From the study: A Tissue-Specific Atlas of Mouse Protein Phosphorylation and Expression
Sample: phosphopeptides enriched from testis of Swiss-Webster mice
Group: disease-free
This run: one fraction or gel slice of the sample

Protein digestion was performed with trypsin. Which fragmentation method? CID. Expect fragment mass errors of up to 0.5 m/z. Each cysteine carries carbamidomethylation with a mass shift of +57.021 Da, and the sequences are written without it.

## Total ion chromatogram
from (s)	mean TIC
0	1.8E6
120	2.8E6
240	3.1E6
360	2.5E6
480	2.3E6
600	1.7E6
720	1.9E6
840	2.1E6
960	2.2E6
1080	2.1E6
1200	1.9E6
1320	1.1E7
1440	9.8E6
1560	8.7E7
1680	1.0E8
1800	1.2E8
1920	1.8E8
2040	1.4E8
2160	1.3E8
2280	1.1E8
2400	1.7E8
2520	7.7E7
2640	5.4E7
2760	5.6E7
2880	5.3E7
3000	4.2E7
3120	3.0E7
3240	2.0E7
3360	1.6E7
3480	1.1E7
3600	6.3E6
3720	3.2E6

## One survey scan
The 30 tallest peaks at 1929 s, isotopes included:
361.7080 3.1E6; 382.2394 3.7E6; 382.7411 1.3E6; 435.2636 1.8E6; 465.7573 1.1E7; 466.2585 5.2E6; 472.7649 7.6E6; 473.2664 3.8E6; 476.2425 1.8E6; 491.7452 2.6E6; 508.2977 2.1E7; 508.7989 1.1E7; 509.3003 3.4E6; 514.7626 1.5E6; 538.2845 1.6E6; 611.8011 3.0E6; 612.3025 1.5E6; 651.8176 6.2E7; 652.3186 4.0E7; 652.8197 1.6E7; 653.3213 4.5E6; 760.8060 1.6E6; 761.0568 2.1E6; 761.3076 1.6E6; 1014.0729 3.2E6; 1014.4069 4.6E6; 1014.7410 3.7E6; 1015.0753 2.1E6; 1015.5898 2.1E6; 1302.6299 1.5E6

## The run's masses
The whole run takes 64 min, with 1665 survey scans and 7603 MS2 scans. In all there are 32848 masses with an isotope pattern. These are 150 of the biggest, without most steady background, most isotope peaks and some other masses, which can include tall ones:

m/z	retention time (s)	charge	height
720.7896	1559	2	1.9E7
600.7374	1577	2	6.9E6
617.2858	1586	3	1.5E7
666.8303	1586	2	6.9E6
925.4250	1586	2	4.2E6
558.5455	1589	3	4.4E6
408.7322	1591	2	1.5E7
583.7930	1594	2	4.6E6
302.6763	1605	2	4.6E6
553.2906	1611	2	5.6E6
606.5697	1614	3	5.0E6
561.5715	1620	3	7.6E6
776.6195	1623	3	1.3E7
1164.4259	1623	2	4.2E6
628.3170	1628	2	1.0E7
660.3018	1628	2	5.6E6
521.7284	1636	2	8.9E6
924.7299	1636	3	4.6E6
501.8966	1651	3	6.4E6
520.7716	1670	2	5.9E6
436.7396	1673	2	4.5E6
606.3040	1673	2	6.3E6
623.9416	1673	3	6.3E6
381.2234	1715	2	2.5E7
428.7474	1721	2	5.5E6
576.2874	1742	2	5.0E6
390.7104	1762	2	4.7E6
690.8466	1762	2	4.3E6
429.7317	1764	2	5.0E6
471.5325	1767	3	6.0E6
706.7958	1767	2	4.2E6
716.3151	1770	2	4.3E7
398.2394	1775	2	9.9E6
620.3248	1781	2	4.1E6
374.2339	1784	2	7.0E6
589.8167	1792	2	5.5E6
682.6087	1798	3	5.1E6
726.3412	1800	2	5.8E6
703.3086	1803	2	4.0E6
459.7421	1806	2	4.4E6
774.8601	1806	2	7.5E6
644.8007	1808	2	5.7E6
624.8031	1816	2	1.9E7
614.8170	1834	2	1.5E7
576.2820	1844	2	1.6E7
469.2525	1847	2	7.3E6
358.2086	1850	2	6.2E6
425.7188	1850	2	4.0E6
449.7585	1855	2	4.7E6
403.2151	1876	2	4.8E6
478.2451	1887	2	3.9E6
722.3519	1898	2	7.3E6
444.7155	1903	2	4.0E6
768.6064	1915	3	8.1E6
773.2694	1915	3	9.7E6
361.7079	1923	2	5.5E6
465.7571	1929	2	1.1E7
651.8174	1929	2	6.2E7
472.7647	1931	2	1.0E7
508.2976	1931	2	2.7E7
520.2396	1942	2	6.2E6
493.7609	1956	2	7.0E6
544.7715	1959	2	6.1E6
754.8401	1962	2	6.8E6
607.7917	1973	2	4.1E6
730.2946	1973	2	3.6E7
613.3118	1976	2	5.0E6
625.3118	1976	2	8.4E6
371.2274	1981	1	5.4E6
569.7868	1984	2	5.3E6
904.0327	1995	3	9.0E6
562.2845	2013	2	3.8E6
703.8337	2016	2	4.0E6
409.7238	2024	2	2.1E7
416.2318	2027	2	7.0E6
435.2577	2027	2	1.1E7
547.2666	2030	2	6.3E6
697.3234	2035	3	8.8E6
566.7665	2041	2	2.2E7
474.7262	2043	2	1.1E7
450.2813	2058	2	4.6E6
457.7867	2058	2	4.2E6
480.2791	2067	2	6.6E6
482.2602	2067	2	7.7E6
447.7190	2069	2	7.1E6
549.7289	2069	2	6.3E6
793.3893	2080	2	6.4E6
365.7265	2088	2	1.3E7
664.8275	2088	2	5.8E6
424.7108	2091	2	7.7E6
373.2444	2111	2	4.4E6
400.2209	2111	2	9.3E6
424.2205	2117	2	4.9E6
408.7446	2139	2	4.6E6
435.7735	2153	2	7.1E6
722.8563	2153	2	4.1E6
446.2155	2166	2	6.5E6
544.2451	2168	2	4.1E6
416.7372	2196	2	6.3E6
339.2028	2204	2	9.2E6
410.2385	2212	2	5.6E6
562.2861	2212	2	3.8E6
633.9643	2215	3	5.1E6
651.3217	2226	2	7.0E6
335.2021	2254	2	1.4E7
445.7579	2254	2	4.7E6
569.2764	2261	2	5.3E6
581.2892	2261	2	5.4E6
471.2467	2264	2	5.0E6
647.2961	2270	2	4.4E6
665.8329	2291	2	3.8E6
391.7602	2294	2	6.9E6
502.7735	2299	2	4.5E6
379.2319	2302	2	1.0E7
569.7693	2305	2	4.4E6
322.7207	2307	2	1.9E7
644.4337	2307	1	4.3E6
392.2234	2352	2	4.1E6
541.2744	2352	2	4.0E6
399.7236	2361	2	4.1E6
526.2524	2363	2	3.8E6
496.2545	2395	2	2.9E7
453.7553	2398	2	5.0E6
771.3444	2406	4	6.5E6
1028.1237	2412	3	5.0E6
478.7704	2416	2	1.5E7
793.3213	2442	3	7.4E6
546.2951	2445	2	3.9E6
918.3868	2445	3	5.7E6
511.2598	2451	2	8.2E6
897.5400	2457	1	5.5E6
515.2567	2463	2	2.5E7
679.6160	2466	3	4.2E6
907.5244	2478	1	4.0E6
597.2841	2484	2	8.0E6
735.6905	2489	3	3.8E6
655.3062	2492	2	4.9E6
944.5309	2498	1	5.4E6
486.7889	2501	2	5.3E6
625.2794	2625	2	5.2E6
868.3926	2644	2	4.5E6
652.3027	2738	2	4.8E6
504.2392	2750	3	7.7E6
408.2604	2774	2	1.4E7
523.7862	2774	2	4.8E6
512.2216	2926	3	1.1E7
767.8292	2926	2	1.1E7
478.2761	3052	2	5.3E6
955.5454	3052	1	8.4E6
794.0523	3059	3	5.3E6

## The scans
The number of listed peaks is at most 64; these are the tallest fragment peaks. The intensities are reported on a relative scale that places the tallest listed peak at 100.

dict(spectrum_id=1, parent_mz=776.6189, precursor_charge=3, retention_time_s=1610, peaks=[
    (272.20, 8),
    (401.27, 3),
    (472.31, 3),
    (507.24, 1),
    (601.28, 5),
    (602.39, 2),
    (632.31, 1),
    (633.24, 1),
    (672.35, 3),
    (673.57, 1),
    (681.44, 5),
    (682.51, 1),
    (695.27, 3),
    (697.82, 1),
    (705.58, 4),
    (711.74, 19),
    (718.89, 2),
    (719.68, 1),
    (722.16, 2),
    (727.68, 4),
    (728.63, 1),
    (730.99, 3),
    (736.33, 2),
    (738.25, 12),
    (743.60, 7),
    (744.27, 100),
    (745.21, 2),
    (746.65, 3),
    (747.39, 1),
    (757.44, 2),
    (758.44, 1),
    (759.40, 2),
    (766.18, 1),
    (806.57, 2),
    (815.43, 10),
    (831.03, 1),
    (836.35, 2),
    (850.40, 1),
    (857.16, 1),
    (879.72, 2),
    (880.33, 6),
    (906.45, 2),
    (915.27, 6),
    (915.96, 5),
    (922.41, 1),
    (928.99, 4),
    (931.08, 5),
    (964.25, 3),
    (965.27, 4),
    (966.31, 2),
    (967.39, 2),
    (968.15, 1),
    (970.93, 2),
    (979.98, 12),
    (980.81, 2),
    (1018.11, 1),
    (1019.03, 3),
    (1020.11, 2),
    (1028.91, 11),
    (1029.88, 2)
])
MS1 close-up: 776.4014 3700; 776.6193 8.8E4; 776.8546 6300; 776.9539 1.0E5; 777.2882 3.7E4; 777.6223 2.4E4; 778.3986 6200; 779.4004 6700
Assigned peaks: [(272.20, "y2"), (401.27, "y3"), (472.31, "y4"), (601.28, "y5"), (602.39, "y5 isotope"), (672.35, "y6"), (681.44, "b14++"), (738.25, "y14-NH3++ or y14-H2O++"), (744.27, "parent-H3PO4+++"), (815.43, "b18-H3PO4++"), (836.35, "b9"), (879.72, "b19-H3PO4++"), (915.27, "b20-H3PO4++"), (928.99, "b19++"), (979.98, "b21-H3PO4++")]
Rank 1: GHPSAGAEEEGGS[Phospho]DGS[Phospho]AAEAEPR (high, 98%)
From: Eukaryotic translation initiation factor 3 subunit B (Eif3b, Q8JZQ9)

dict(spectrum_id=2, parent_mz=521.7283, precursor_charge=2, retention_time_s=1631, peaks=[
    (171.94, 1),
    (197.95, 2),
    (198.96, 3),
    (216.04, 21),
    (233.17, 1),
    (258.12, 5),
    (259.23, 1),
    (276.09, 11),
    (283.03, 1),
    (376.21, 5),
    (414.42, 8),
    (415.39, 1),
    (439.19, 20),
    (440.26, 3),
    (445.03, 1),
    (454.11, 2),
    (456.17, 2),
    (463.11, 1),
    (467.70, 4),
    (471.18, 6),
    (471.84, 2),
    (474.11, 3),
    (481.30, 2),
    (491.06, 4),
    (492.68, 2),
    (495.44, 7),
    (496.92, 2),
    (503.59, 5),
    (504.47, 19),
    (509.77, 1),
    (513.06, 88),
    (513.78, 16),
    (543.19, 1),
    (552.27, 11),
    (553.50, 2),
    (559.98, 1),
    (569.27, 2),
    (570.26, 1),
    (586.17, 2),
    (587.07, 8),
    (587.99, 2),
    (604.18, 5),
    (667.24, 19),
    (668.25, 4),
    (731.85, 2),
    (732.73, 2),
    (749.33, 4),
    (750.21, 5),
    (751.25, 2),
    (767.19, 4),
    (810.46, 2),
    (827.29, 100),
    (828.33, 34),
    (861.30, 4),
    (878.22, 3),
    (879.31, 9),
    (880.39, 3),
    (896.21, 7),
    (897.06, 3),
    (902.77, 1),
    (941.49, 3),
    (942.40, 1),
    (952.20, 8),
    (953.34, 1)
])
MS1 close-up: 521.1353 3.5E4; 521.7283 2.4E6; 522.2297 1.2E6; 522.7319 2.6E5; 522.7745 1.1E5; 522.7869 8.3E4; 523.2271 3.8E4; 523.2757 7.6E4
Assigned peaks: [(198.96, "b2-NH3"), (216.04, "b2"), (258.12, "y2-H2O"), (276.09, "y2"), (376.21, "b3"), (414.42, "y6++"), (439.19, "y3"), (440.26, "y3 isotope"), (471.18, "y7++"), (474.11, "b4-NH3"), (491.06, "b4"), (513.06, "parent-H2O++"), (552.27, "y4"), (587.07, "b5-NH3"), (587.99, "b5-NH3 isotope"), (604.18, "b5"), (667.24, "y5"), (668.25, "y5 isotope"), (749.33, "b6-H2O"), (750.21, "b6-NH3"), (751.25, "b6-NH3 isotope"), (767.19, "b6"), (827.29, "y6"), (828.33, "y6 isotope"), (878.22, "b7-H2O"), (879.31, "b7-NH3"), (880.39, "b7-NH3 isotope"), (896.21, "b7"), (897.06, "b7 isotope"), (941.49, "y7"), (942.40, "y7 isotope")]
Rank 1: TNCDLYEK (high, 99%)
From: Albumin (Alb, P07724)

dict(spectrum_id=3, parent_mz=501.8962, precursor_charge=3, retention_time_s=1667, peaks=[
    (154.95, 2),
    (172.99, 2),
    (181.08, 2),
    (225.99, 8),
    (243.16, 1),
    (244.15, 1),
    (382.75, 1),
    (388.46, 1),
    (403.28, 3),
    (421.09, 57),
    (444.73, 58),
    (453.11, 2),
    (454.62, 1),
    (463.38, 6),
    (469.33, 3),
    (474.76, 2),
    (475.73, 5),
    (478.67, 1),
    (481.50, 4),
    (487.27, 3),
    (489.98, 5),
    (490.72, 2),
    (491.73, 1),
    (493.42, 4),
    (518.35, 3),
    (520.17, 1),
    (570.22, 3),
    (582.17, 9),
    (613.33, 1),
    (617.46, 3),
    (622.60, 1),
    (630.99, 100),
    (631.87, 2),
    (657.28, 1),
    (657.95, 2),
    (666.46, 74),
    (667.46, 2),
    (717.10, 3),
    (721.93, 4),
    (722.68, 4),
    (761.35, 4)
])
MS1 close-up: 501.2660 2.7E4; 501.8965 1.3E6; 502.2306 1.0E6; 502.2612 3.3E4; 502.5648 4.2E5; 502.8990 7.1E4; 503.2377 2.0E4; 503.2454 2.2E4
Assigned peaks: [(225.99, "b3-H2O"), (403.28, "y3"), (421.09, "y10+++"), (444.73, "y11+++"), (518.35, "y8++"), (582.17, "y9++ or y10-H3PO4++"), (617.46, "y11-H3PO4++"), (630.99, "y10++"), (666.46, "y11++"), (717.10, "y12++")]
Rank 1: ATAPQTQHVS[Phospho]PMR (fairly high, 90%); or ATAPQT[Phospho]QHVSPMR (very low, 5%)
From: Elongation factor 1-delta (Eef1d, P57776)

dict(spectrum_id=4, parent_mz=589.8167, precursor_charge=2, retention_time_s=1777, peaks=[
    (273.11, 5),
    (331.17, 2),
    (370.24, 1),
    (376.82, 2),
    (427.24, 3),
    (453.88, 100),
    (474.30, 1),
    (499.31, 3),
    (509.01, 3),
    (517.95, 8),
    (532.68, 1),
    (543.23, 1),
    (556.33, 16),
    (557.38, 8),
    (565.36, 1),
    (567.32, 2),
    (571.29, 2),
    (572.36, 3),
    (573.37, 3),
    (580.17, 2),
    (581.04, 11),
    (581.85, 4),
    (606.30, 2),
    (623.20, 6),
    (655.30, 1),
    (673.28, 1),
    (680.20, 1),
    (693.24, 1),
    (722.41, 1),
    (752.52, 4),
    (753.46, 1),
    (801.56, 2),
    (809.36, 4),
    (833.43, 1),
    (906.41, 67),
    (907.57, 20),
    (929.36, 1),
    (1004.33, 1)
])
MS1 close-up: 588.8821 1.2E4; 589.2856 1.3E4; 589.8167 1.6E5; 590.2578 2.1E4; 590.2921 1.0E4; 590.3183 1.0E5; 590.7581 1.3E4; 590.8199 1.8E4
Assigned peaks: [(273.11, "b3"), (427.24, "b5"), (453.88, "y10++"), (499.31, "y5"), (517.95, "y11++"), (556.33, "y6"), (557.38, "y6 isotope"), (581.04, "parent-H2O++"), (606.30, "b7-NH3"), (623.20, "b7"), (752.52, "y8"), (753.46, "y8 isotope"), (809.36, "y9"), (906.41, "y10"), (907.57, "y10 isotope")]
Rank 1: SGQPGPVGPAGVR (high, 99%)
From: Collagen alpha-2(I) chain (Col1a2, Q01149)

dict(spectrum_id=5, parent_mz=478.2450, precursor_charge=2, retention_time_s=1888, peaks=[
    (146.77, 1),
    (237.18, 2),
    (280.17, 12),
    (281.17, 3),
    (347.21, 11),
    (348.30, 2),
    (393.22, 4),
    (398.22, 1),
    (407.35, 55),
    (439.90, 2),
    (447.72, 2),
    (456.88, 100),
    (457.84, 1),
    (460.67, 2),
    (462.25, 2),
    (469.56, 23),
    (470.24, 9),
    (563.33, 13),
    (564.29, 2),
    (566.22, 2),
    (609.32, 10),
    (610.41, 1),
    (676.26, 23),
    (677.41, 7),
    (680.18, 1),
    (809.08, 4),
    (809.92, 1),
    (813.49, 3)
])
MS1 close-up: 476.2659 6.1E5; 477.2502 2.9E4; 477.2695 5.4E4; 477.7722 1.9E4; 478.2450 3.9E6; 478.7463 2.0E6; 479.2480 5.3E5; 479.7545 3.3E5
Assigned peaks: [(280.17, "b2"), (347.21, "y3"), (393.22, "b3"), (407.35, "y7++"), (469.56, "parent-H2O++"), (563.33, "y5"), (564.29, "y5 isotope"), (609.32, "b5"), (610.41, "b5 isotope"), (676.26, "y6"), (677.41, "y6 isotope"), (813.49, "y7")]
Rank 1: [Carbamyl]-VHLTDAEK (fairly high, 90%)
From: Hemoglobin subunit beta-1 (Hbb-b1, P02088) (or a close relative)

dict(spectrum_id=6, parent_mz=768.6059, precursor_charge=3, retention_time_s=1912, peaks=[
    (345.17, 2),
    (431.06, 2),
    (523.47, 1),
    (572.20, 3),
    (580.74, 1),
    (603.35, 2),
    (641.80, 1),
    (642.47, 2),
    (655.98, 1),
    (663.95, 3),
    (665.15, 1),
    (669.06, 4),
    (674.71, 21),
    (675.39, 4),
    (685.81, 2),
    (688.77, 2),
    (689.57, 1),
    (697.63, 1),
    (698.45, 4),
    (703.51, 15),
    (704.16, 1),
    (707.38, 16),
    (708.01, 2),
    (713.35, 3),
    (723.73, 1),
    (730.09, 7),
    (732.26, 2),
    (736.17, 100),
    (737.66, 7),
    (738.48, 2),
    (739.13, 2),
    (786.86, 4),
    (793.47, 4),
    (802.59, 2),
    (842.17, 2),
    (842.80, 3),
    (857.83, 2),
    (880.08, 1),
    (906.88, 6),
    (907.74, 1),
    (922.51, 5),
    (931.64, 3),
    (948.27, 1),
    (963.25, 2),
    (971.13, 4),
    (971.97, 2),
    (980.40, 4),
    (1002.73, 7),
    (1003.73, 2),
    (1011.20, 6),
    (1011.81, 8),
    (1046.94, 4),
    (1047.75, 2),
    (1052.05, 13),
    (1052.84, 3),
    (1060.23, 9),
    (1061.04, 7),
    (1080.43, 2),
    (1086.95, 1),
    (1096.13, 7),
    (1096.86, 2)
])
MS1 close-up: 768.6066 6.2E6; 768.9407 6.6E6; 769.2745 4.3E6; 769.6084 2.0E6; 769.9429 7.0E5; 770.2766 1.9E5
Assigned peaks: [(345.17, "b3"), (674.71, "y17-H3PO4+++"), (707.38, "y17+++"), (736.17, "parent-H3PO4+++"), (931.64, "y16-H3PO4++"), (980.40, "y16++"), (1011.81, "y17-H3PO4++"), (1046.94, "y18-H3PO4++"), (1060.23, "y17++"), (1096.13, "y18++")]
Rank 1: IACEEEFS[Phospho]DS[Phospho]DEEGEGGRK (high, 99%)
From: Histone deacetylase 1 (Hdac1, O09106)

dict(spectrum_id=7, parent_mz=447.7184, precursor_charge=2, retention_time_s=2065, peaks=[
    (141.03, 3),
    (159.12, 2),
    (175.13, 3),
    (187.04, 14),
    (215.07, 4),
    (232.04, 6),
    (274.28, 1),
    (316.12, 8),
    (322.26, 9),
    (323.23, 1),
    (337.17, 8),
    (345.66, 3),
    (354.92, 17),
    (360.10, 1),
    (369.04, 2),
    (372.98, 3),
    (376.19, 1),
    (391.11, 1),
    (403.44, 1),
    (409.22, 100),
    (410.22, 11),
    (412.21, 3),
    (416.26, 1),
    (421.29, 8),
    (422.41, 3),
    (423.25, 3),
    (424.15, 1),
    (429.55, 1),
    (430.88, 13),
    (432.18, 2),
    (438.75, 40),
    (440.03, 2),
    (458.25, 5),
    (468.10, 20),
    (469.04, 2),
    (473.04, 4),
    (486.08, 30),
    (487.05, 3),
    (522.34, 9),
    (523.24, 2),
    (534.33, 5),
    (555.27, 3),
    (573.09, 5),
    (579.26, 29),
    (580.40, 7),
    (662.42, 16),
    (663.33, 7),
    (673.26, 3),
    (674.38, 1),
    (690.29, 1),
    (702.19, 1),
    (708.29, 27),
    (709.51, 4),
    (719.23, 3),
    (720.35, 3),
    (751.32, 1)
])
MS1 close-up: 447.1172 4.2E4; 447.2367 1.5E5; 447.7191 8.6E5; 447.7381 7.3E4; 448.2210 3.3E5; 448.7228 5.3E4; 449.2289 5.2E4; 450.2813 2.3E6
Assigned peaks: [(175.13, "y1"), (187.04, "b2"), (316.12, "b3"), (322.26, "y2"), (354.92, "y6++"), (372.98, "b4"), (409.22, "y3"), (410.22, "y3 isotope"), (412.21, "y7++"), (438.75, "parent-H2O++"), (468.10, "b5-H2O"), (469.04, "b5-H2O isotope"), (486.08, "b5"), (487.05, "b5 isotope"), (522.34, "y4"), (523.24, "y4 isotope"), (555.27, "b6-H2O"), (573.09, "b6"), (579.26, "y5"), (580.40, "y5 isotope"), (708.29, "y6"), (720.35, "b7")]
Rank 1: ADEGISFR (high, 99%)
From: Peroxiredoxin-1 (Prdx1, P35700)

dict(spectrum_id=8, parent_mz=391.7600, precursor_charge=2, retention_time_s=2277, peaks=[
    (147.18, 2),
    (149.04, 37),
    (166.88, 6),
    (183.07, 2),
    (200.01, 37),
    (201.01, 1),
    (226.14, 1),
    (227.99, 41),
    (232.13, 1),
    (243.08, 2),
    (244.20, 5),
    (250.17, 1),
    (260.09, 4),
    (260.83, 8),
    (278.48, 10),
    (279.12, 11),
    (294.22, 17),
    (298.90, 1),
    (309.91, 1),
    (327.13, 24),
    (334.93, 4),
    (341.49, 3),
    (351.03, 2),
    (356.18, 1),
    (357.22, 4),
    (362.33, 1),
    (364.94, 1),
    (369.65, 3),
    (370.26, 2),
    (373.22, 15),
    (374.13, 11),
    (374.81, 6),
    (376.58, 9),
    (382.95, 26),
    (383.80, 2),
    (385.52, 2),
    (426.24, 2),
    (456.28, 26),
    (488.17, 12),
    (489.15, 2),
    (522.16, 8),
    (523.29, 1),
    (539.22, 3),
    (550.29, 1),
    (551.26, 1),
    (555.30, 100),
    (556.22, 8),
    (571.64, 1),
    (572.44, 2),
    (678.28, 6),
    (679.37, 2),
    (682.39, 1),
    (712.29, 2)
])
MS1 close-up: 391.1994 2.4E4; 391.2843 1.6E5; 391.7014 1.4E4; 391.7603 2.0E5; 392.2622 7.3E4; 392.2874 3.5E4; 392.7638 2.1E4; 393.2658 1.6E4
Assigned peaks: [(200.01, "a2"), (227.99, "b2"), (244.20, "y2"), (278.48, "y5++"), (327.13, "b3"), (334.93, "y6++"), (357.22, "y3"), (382.95, "parent-H2O++"), (456.28, "y4"), (539.22, "b5"), (555.30, "y5"), (556.22, "y5 isotope")]
Rank 1: NLVVIPK (high, 98%)
From: Aldo-keto reductase family 1 member B1 (Akr1b1, P45376)

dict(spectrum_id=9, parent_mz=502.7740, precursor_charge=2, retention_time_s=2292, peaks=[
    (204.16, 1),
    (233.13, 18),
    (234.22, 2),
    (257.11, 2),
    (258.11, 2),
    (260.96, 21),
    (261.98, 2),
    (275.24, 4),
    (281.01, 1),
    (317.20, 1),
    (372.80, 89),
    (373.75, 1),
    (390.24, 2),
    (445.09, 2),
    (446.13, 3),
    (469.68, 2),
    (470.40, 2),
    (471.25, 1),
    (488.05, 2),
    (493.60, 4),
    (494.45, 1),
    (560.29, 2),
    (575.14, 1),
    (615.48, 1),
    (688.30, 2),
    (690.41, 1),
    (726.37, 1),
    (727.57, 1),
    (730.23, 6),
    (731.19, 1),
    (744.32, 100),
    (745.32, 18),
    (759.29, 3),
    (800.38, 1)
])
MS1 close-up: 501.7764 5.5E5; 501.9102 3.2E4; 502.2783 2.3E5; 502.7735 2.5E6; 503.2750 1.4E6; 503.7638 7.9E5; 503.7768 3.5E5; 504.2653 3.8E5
Assigned peaks: [(233.13, "a2"), (258.11, "y2-NH3"), (260.96, "b2"), (275.24, "y2"), (372.80, "y7++"), (390.24, "y3"), (445.09, "b4"), (446.13, "y8++"), (493.60, "parent-H2O++"), (560.29, "y5"), (730.23, "b7"), (731.19, "b7 isotope"), (744.32, "y7"), (745.32, "y7 isotope")]
Rank 1: LFPSGLDQK (high, 98%)
From: Calreticulin (Calr, P14211)

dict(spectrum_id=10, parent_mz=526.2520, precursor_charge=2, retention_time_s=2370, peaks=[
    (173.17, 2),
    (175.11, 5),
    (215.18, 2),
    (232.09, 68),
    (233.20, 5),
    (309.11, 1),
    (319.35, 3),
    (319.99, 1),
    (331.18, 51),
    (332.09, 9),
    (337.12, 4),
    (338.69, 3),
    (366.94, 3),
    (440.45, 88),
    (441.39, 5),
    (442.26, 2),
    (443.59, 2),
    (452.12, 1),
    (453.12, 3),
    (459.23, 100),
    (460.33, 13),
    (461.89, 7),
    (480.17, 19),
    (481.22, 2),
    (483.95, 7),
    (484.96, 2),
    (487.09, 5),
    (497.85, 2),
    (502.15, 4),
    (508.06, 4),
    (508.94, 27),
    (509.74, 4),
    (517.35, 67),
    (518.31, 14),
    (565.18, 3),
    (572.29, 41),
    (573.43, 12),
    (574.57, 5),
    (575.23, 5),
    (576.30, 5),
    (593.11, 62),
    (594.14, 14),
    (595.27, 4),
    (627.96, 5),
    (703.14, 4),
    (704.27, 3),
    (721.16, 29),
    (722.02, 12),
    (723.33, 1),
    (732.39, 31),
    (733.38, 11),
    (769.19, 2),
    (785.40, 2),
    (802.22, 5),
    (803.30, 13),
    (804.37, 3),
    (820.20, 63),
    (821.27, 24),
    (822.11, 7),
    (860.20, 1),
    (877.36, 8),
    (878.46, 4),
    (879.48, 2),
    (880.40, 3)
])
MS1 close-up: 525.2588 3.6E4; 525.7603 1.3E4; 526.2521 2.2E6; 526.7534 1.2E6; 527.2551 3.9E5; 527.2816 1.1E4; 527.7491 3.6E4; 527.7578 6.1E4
Assigned peaks: [(175.11, "y1"), (232.09, "y2"), (331.18, "y3"), (440.45, "y7++"), (459.23, "y4"), (460.33, "y4 isotope"), (480.17, "b4"), (481.22, "b4 isotope"), (497.85, "y8++"), (517.35, "parent-H2O++"), (565.18, "a5"), (572.29, "y5"), (573.43, "y5 isotope"), (575.23, "b5-H2O"), (593.11, "b5"), (594.14, "b5 isotope"), (721.16, "b6"), (722.02, "b6 isotope"), (732.39, "y6"), (733.38, "y6 isotope"), (803.30, "b7-NH3"), (804.37, "b7-NH3 isotope"), (820.20, "b7"), (821.27, "b7 isotope"), (877.36, "b8"), (878.46, "b8 isotope")]
Rank 1: GDFCIQVGR (high, 99%)
From: Nucleoside diphosphate kinase B (Nme2, Q01768) (or a close relative)

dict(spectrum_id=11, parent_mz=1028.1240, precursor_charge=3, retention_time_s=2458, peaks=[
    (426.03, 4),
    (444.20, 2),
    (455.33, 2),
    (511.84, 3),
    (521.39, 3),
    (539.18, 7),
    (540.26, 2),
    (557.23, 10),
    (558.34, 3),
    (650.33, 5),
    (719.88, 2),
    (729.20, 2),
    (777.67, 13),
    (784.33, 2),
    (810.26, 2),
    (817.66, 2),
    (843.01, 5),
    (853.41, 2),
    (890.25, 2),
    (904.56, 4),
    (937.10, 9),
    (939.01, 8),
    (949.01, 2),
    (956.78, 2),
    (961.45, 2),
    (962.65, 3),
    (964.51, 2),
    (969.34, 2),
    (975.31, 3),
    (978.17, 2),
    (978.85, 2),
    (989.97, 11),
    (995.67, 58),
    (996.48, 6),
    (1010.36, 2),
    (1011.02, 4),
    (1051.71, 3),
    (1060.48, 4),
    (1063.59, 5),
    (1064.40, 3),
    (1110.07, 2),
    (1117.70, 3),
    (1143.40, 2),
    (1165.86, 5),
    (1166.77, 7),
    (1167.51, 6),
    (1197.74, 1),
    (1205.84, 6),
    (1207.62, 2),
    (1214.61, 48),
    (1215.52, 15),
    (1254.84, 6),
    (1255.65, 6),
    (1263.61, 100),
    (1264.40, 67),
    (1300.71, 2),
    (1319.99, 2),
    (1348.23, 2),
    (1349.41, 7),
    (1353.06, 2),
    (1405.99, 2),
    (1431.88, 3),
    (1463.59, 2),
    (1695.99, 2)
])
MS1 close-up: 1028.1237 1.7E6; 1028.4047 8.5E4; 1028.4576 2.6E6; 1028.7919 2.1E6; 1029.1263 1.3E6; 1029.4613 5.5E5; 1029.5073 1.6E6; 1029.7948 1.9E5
Assigned peaks: [(444.20, "b5"), (557.23, "b6"), (777.67, "y13++"), (853.41, "y7"), (890.25, "y15-H3PO4++"), (937.10, "b17-H2O++ or y24+++"), (939.01, "y15++"), (962.65, "b10"), (995.67, "parent-H3PO4+++"), (1060.48, "y18-H3PO4++"), (1063.59, "y9"), (1064.40, "y9 isotope"), (1117.70, "y19-H3PO4++"), (1214.61, "y21-H3PO4++ or y20++"), (1263.61, "y21++"), (1353.06, "b24-H2O++")]
Rank 1: TGDLGIPPNPEDRS[Phospho]PS[Phospho]PEPIYNSEGKR (fairly high, 95%)
From: Splicing factor 1 (Sf1, Q64213)

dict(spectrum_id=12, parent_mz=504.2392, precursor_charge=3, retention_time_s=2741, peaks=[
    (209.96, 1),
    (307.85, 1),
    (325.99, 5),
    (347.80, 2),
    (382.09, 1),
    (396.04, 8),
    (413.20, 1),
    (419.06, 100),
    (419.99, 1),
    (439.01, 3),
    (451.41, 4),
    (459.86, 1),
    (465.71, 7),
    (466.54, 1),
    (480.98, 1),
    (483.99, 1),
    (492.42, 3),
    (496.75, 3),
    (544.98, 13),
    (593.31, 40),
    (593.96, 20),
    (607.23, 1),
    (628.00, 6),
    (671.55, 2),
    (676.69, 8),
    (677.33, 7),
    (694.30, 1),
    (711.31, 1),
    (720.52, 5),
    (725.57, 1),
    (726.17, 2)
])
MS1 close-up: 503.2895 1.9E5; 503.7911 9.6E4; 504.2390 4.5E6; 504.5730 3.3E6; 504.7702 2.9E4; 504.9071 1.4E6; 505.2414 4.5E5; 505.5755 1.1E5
Assigned peaks: [(325.99, "b3"), (419.06, "y11-H3PO4+++"), (439.01, "y7++"), (492.42, "y4"), (496.75, "y8++"), (544.98, "y9++"), (593.31, "y10++"), (628.00, "y11-H3PO4++"), (676.69, "y11++")]
Rank 1: ASS[Phospho]PPDRIDIFGR (high, 98%)
From: Arginine and glutamate-rich protein 1 (Arglu1, Q3UL36)

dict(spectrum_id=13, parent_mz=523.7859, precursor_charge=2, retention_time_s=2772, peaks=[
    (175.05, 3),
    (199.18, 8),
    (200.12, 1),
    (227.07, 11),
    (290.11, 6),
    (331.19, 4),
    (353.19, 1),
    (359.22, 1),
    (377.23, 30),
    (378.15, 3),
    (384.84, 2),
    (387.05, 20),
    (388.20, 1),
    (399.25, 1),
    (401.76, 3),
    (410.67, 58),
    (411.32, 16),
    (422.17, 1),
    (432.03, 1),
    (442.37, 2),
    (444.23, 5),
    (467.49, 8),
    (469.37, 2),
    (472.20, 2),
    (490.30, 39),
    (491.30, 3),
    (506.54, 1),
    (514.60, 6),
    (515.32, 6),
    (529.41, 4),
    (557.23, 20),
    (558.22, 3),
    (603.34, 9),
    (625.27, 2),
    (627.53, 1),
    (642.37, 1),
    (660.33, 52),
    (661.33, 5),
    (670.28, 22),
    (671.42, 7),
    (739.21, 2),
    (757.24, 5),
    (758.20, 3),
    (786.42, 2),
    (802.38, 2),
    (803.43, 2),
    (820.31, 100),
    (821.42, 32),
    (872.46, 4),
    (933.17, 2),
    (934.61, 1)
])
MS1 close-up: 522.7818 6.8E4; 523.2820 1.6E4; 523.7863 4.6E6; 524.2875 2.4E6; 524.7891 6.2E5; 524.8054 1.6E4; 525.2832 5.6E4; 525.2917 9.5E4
Assigned peaks: [(175.05, "y1"), (199.18, "a2"), (227.07, "b2"), (290.11, "y2"), (377.23, "y3"), (378.15, "y3 isotope"), (387.05, "b3"), (388.20, "b3 isotope"), (410.67, "y7++"), (444.23, "b4"), (467.49, "y8++"), (472.20, "y4-H2O"), (490.30, "y4"), (491.30, "y4 isotope"), (557.23, "b5"), (558.22, "b5 isotope"), (603.34, "y5"), (660.33, "y6"), (661.33, "y6 isotope"), (670.28, "b6"), (671.42, "b6 isotope"), (757.24, "b7"), (758.20, "b7 isotope"), (803.43, "y7-NH3"), (820.31, "y7"), (821.42, "y7 isotope"), (872.46, "b8")]
Rank 1: LLCGLLSDR (high, 99%)
From: Macrophage migration inhibitory factor (Mif, P34884)

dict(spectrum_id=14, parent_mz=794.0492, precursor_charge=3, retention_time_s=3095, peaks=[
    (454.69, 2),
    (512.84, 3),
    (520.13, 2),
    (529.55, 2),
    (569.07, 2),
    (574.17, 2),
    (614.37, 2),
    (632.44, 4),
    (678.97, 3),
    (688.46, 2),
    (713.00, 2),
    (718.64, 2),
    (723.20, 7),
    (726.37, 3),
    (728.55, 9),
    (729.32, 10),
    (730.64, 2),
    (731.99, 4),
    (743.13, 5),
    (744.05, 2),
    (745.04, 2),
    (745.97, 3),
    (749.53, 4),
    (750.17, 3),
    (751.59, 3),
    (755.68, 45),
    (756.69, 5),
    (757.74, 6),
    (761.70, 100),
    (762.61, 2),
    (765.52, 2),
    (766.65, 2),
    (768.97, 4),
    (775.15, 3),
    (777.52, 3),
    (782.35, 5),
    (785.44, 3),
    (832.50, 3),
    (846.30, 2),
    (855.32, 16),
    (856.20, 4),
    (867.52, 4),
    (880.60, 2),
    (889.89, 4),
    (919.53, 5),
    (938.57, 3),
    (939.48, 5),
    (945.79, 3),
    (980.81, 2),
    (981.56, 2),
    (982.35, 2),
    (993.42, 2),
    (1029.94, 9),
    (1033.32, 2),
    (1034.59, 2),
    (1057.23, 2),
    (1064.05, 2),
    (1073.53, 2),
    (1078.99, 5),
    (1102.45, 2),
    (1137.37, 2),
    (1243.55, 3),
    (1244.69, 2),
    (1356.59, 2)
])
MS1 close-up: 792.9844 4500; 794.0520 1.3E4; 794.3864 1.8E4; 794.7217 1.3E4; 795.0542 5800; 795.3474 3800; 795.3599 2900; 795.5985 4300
Assigned peaks: [(512.84, "b8++"), (569.07, "b10-H3PO4++"), (632.44, "y6"), (678.97, "y13++"), (728.55, "y7-NH3"), (761.70, "parent-H3PO4+++"), (775.15, "b13++"), (832.50, "y8"), (855.32, "y16++"), (919.53, "y9"), (938.57, "y17++"), (1029.94, "y19-H3PO4++")]
Rank 1: HSS[Phospho]IS[Phospho]PVRLPLNSSLGAELSR (low, 55%); or HS[Phospho]SIS[Phospho]PVRLPLNSSLGAELSR (very low, 35%); or HS[Phospho]S[Phospho]ISPVRLPLNSSLGAELSR (very low, 5%)
From: Cyclin-dependent kinase 12 (Cdk12, Q14AX6)

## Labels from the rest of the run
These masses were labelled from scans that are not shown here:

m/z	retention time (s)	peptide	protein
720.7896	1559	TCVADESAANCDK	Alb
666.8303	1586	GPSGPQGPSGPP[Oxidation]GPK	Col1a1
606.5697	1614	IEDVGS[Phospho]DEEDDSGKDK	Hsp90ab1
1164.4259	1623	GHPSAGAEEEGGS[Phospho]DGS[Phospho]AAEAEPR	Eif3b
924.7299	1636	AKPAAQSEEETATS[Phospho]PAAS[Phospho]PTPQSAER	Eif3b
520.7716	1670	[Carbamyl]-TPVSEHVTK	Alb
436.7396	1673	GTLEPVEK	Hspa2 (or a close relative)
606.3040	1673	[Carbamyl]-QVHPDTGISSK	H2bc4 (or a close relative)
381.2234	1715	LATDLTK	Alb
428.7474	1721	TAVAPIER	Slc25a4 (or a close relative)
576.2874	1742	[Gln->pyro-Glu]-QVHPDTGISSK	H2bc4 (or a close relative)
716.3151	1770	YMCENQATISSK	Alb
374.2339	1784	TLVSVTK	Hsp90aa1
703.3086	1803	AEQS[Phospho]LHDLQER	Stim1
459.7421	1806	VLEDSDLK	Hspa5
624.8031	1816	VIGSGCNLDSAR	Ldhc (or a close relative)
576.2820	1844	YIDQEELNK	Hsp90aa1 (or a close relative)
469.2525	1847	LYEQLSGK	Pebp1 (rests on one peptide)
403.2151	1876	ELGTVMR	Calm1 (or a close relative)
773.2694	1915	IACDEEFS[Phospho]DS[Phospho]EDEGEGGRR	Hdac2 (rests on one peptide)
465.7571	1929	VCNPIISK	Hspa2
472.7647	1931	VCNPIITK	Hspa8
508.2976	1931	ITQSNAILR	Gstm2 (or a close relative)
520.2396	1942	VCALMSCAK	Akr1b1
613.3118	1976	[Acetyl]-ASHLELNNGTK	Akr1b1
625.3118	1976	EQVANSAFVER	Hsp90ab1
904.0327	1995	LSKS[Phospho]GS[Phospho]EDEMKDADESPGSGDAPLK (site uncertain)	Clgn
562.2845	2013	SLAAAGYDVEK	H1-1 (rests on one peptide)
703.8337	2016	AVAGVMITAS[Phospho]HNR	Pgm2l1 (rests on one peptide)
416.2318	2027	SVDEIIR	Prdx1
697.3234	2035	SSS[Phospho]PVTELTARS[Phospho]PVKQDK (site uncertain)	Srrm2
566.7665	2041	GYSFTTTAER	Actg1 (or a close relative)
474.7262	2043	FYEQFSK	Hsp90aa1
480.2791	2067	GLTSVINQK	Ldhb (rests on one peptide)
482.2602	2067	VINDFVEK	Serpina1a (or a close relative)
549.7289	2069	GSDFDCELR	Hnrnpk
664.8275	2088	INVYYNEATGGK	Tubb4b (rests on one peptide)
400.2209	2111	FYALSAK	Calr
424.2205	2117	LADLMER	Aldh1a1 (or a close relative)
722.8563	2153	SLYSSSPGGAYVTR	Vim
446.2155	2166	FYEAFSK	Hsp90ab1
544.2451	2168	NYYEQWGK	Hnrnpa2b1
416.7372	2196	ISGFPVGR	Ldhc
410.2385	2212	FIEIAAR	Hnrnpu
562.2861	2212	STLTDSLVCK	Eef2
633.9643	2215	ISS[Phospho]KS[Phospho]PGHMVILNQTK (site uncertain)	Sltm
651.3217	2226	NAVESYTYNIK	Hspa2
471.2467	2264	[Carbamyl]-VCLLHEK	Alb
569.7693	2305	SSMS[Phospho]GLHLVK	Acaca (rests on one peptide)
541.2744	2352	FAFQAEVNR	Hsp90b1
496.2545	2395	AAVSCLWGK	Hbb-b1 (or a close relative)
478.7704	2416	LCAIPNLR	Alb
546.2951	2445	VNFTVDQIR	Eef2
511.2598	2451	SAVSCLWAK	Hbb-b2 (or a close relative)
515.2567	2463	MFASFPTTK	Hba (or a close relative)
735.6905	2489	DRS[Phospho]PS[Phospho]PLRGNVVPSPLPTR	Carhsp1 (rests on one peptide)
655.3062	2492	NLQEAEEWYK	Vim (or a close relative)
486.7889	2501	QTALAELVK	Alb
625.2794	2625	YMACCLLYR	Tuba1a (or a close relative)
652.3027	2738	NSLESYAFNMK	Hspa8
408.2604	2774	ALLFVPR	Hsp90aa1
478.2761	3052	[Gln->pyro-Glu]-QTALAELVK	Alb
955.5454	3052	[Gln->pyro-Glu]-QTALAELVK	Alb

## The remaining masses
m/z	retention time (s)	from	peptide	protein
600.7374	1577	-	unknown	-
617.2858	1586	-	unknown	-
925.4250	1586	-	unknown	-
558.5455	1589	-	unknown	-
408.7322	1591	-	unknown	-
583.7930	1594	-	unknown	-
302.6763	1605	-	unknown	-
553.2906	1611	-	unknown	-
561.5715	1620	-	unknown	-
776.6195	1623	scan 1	GHPSAGAEEEGGS[Phospho]DGS[Phospho]AAEAEPR	Eif3b
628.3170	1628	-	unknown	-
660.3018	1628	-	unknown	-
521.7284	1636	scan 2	TNCDLYEK	Alb
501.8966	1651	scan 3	ATAPQTQHVS[Phospho]PMR (site uncertain)	Eef1d
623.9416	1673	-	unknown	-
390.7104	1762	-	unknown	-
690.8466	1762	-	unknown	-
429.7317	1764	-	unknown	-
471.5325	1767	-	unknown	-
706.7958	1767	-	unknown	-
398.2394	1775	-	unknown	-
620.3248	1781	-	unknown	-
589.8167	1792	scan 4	SGQPGPVGPAGVR	Col1a2
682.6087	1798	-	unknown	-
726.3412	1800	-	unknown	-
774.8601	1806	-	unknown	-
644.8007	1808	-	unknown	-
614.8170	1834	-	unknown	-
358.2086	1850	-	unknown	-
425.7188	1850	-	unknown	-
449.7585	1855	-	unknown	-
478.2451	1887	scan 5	[Carbamyl]-VHLTDAEK	Hbb-b1 (or a close relative)
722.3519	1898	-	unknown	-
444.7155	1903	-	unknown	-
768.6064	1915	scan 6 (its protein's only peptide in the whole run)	IACEEEFS[Phospho]DS[Phospho]DEEGEGGRK	Hdac1 (rests on one peptide)
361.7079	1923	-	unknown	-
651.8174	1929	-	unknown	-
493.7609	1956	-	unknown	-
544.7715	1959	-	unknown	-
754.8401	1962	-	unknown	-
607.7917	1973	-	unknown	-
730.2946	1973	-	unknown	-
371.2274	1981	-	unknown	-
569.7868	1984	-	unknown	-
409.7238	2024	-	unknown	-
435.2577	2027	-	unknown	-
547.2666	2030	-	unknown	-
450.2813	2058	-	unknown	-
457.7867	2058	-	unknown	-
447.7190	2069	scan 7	ADEGISFR	Prdx1
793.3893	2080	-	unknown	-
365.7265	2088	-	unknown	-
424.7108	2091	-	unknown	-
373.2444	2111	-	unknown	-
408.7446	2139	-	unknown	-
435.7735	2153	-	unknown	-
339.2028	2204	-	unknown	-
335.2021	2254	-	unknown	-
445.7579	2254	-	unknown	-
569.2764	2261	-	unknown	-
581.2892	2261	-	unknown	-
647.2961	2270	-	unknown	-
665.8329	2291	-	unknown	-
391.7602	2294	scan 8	NLVVIPK	Akr1b1
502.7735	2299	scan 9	LFPSGLDQK	Calr
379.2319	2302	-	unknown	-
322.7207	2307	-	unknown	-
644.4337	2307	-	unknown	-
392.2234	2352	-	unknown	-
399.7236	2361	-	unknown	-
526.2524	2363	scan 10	GDFCIQVGR	Nme2 (or a close relative)
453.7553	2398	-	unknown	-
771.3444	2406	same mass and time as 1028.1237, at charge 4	TGDLGIPPNPEDRS[Phospho]PS[Phospho]PEPIYNSEGKR	Sf1
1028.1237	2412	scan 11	TGDLGIPPNPEDRS[Phospho]PS[Phospho]PEPIYNSEGKR	Sf1
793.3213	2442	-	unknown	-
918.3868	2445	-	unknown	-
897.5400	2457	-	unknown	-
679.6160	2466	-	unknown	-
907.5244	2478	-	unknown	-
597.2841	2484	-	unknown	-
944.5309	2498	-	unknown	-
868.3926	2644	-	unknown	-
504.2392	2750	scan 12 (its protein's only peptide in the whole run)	ASS[Phospho]PPDRIDIFGR	Arglu1 (rests on one peptide)
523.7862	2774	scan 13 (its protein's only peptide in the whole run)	LLCGLLSDR	Mif (rests on one peptide)
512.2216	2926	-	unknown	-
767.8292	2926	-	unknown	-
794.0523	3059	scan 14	HSS[Phospho]IS[Phospho]PVRLPLNSSLGAELSR (site uncertain)	Cdk12

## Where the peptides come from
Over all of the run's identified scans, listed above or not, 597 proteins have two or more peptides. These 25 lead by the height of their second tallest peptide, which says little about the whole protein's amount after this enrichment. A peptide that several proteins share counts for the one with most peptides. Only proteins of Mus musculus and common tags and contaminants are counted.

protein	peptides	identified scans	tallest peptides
Albumin (Alb, P07724)	22	36	4.3E7 2.5E7 1.9E7
Actin, cytoplasmic 2 (Actg1, P63260) (or a close relative)	10	17	2.9E7 2.2E7 7.2E5
Heat shock protein HSP 90-alpha (Hsp90aa1, P07901)	10	10	1.6E7 1.4E7 1.1E7
Heat shock-related 70 kDa protein 2 (Hspa2, P17156)	13	16	1.1E7 7.0E6 4.5E6
Peroxiredoxin-1 (Prdx1, P35700)	4	5	7.1E6 7.0E6 1.1E5
Heat shock protein HSP 90-beta (Hsp90ab1, P11499)	8	10	8.4E6 6.5E6 5.0E6
L-lactate dehydrogenase C chain (Ldhc, P00342)	6	7	1.9E7 6.3E6 2.7E6
Aldo-keto reductase family 1 member B1 (Akr1b1, P45376)	8	9	6.9E6 6.2E6 5.0E6
Collagen alpha-1(I) chain (Col1a1, P11087)	7	8	6.9E6 6.1E6 5.4E6
Heat shock cognate 71 kDa protein (Hspa8, P63017)	4	4	1.0E7 4.8E6 4.6E5
Eukaryotic translation initiation factor 3 subunit B (Eif3b, Q8JZQ9)	3	6	1.3E7 4.6E6 0
Calreticulin (Calr, P14211)	6	6	9.3E6 4.5E6 2.2E6
Vimentin (Vim, P20152)	11	15	4.9E6 4.1E6 3.3E6
Endoplasmin (Hsp90b1, P08113)	11	12	4.0E6 3.9E6 3.5E6
Hemoglobin subunit beta-1 (Hbb-b1, P02088)	5	7	2.9E7 3.9E6 1.1E6
Elongation factor 2 (Eef2, P58252)	9	9	3.9E6 3.8E6 3.7E6
Glutathione S-transferase Mu 2 (Gstm2, P15626)	7	7	2.7E7 3.2E6 1.1E6
Histone H4 (H4c1, P62806)	3	4	3.2E6 3.1E6 5.0E4
Heterogeneous nuclear ribonucleoproteins A2/B1 (Hnrnpa2b1, O88569)	5	6	4.1E6 2.9E6 1.3E6
Elongation factor 1-alpha 1 (Eef1a1, P10126)	7	16	2.5E7 2.8E6 2.8E6
Tubulin alpha-1A chain (Tuba1a, P68369) (or a close relative)	7	10	5.2E6 2.8E6 8.4E4
Serine/arginine repetitive matrix protein 2 (Srrm2, Q8BTI8)	8	40	8.8E6 2.5E6 1.7E5
Tubulin beta-5 chain (Tubb5, P99024)	13	26	3.2E6 2.5E6 1.4E6
Pyruvate kinase PKM (Pkm, P52480)	7	8	2.5E6 2.4E6 7.2E5
Serotransferrin (Tf, Q921I1)	10	10	2.9E6 2.1E6 1.7E6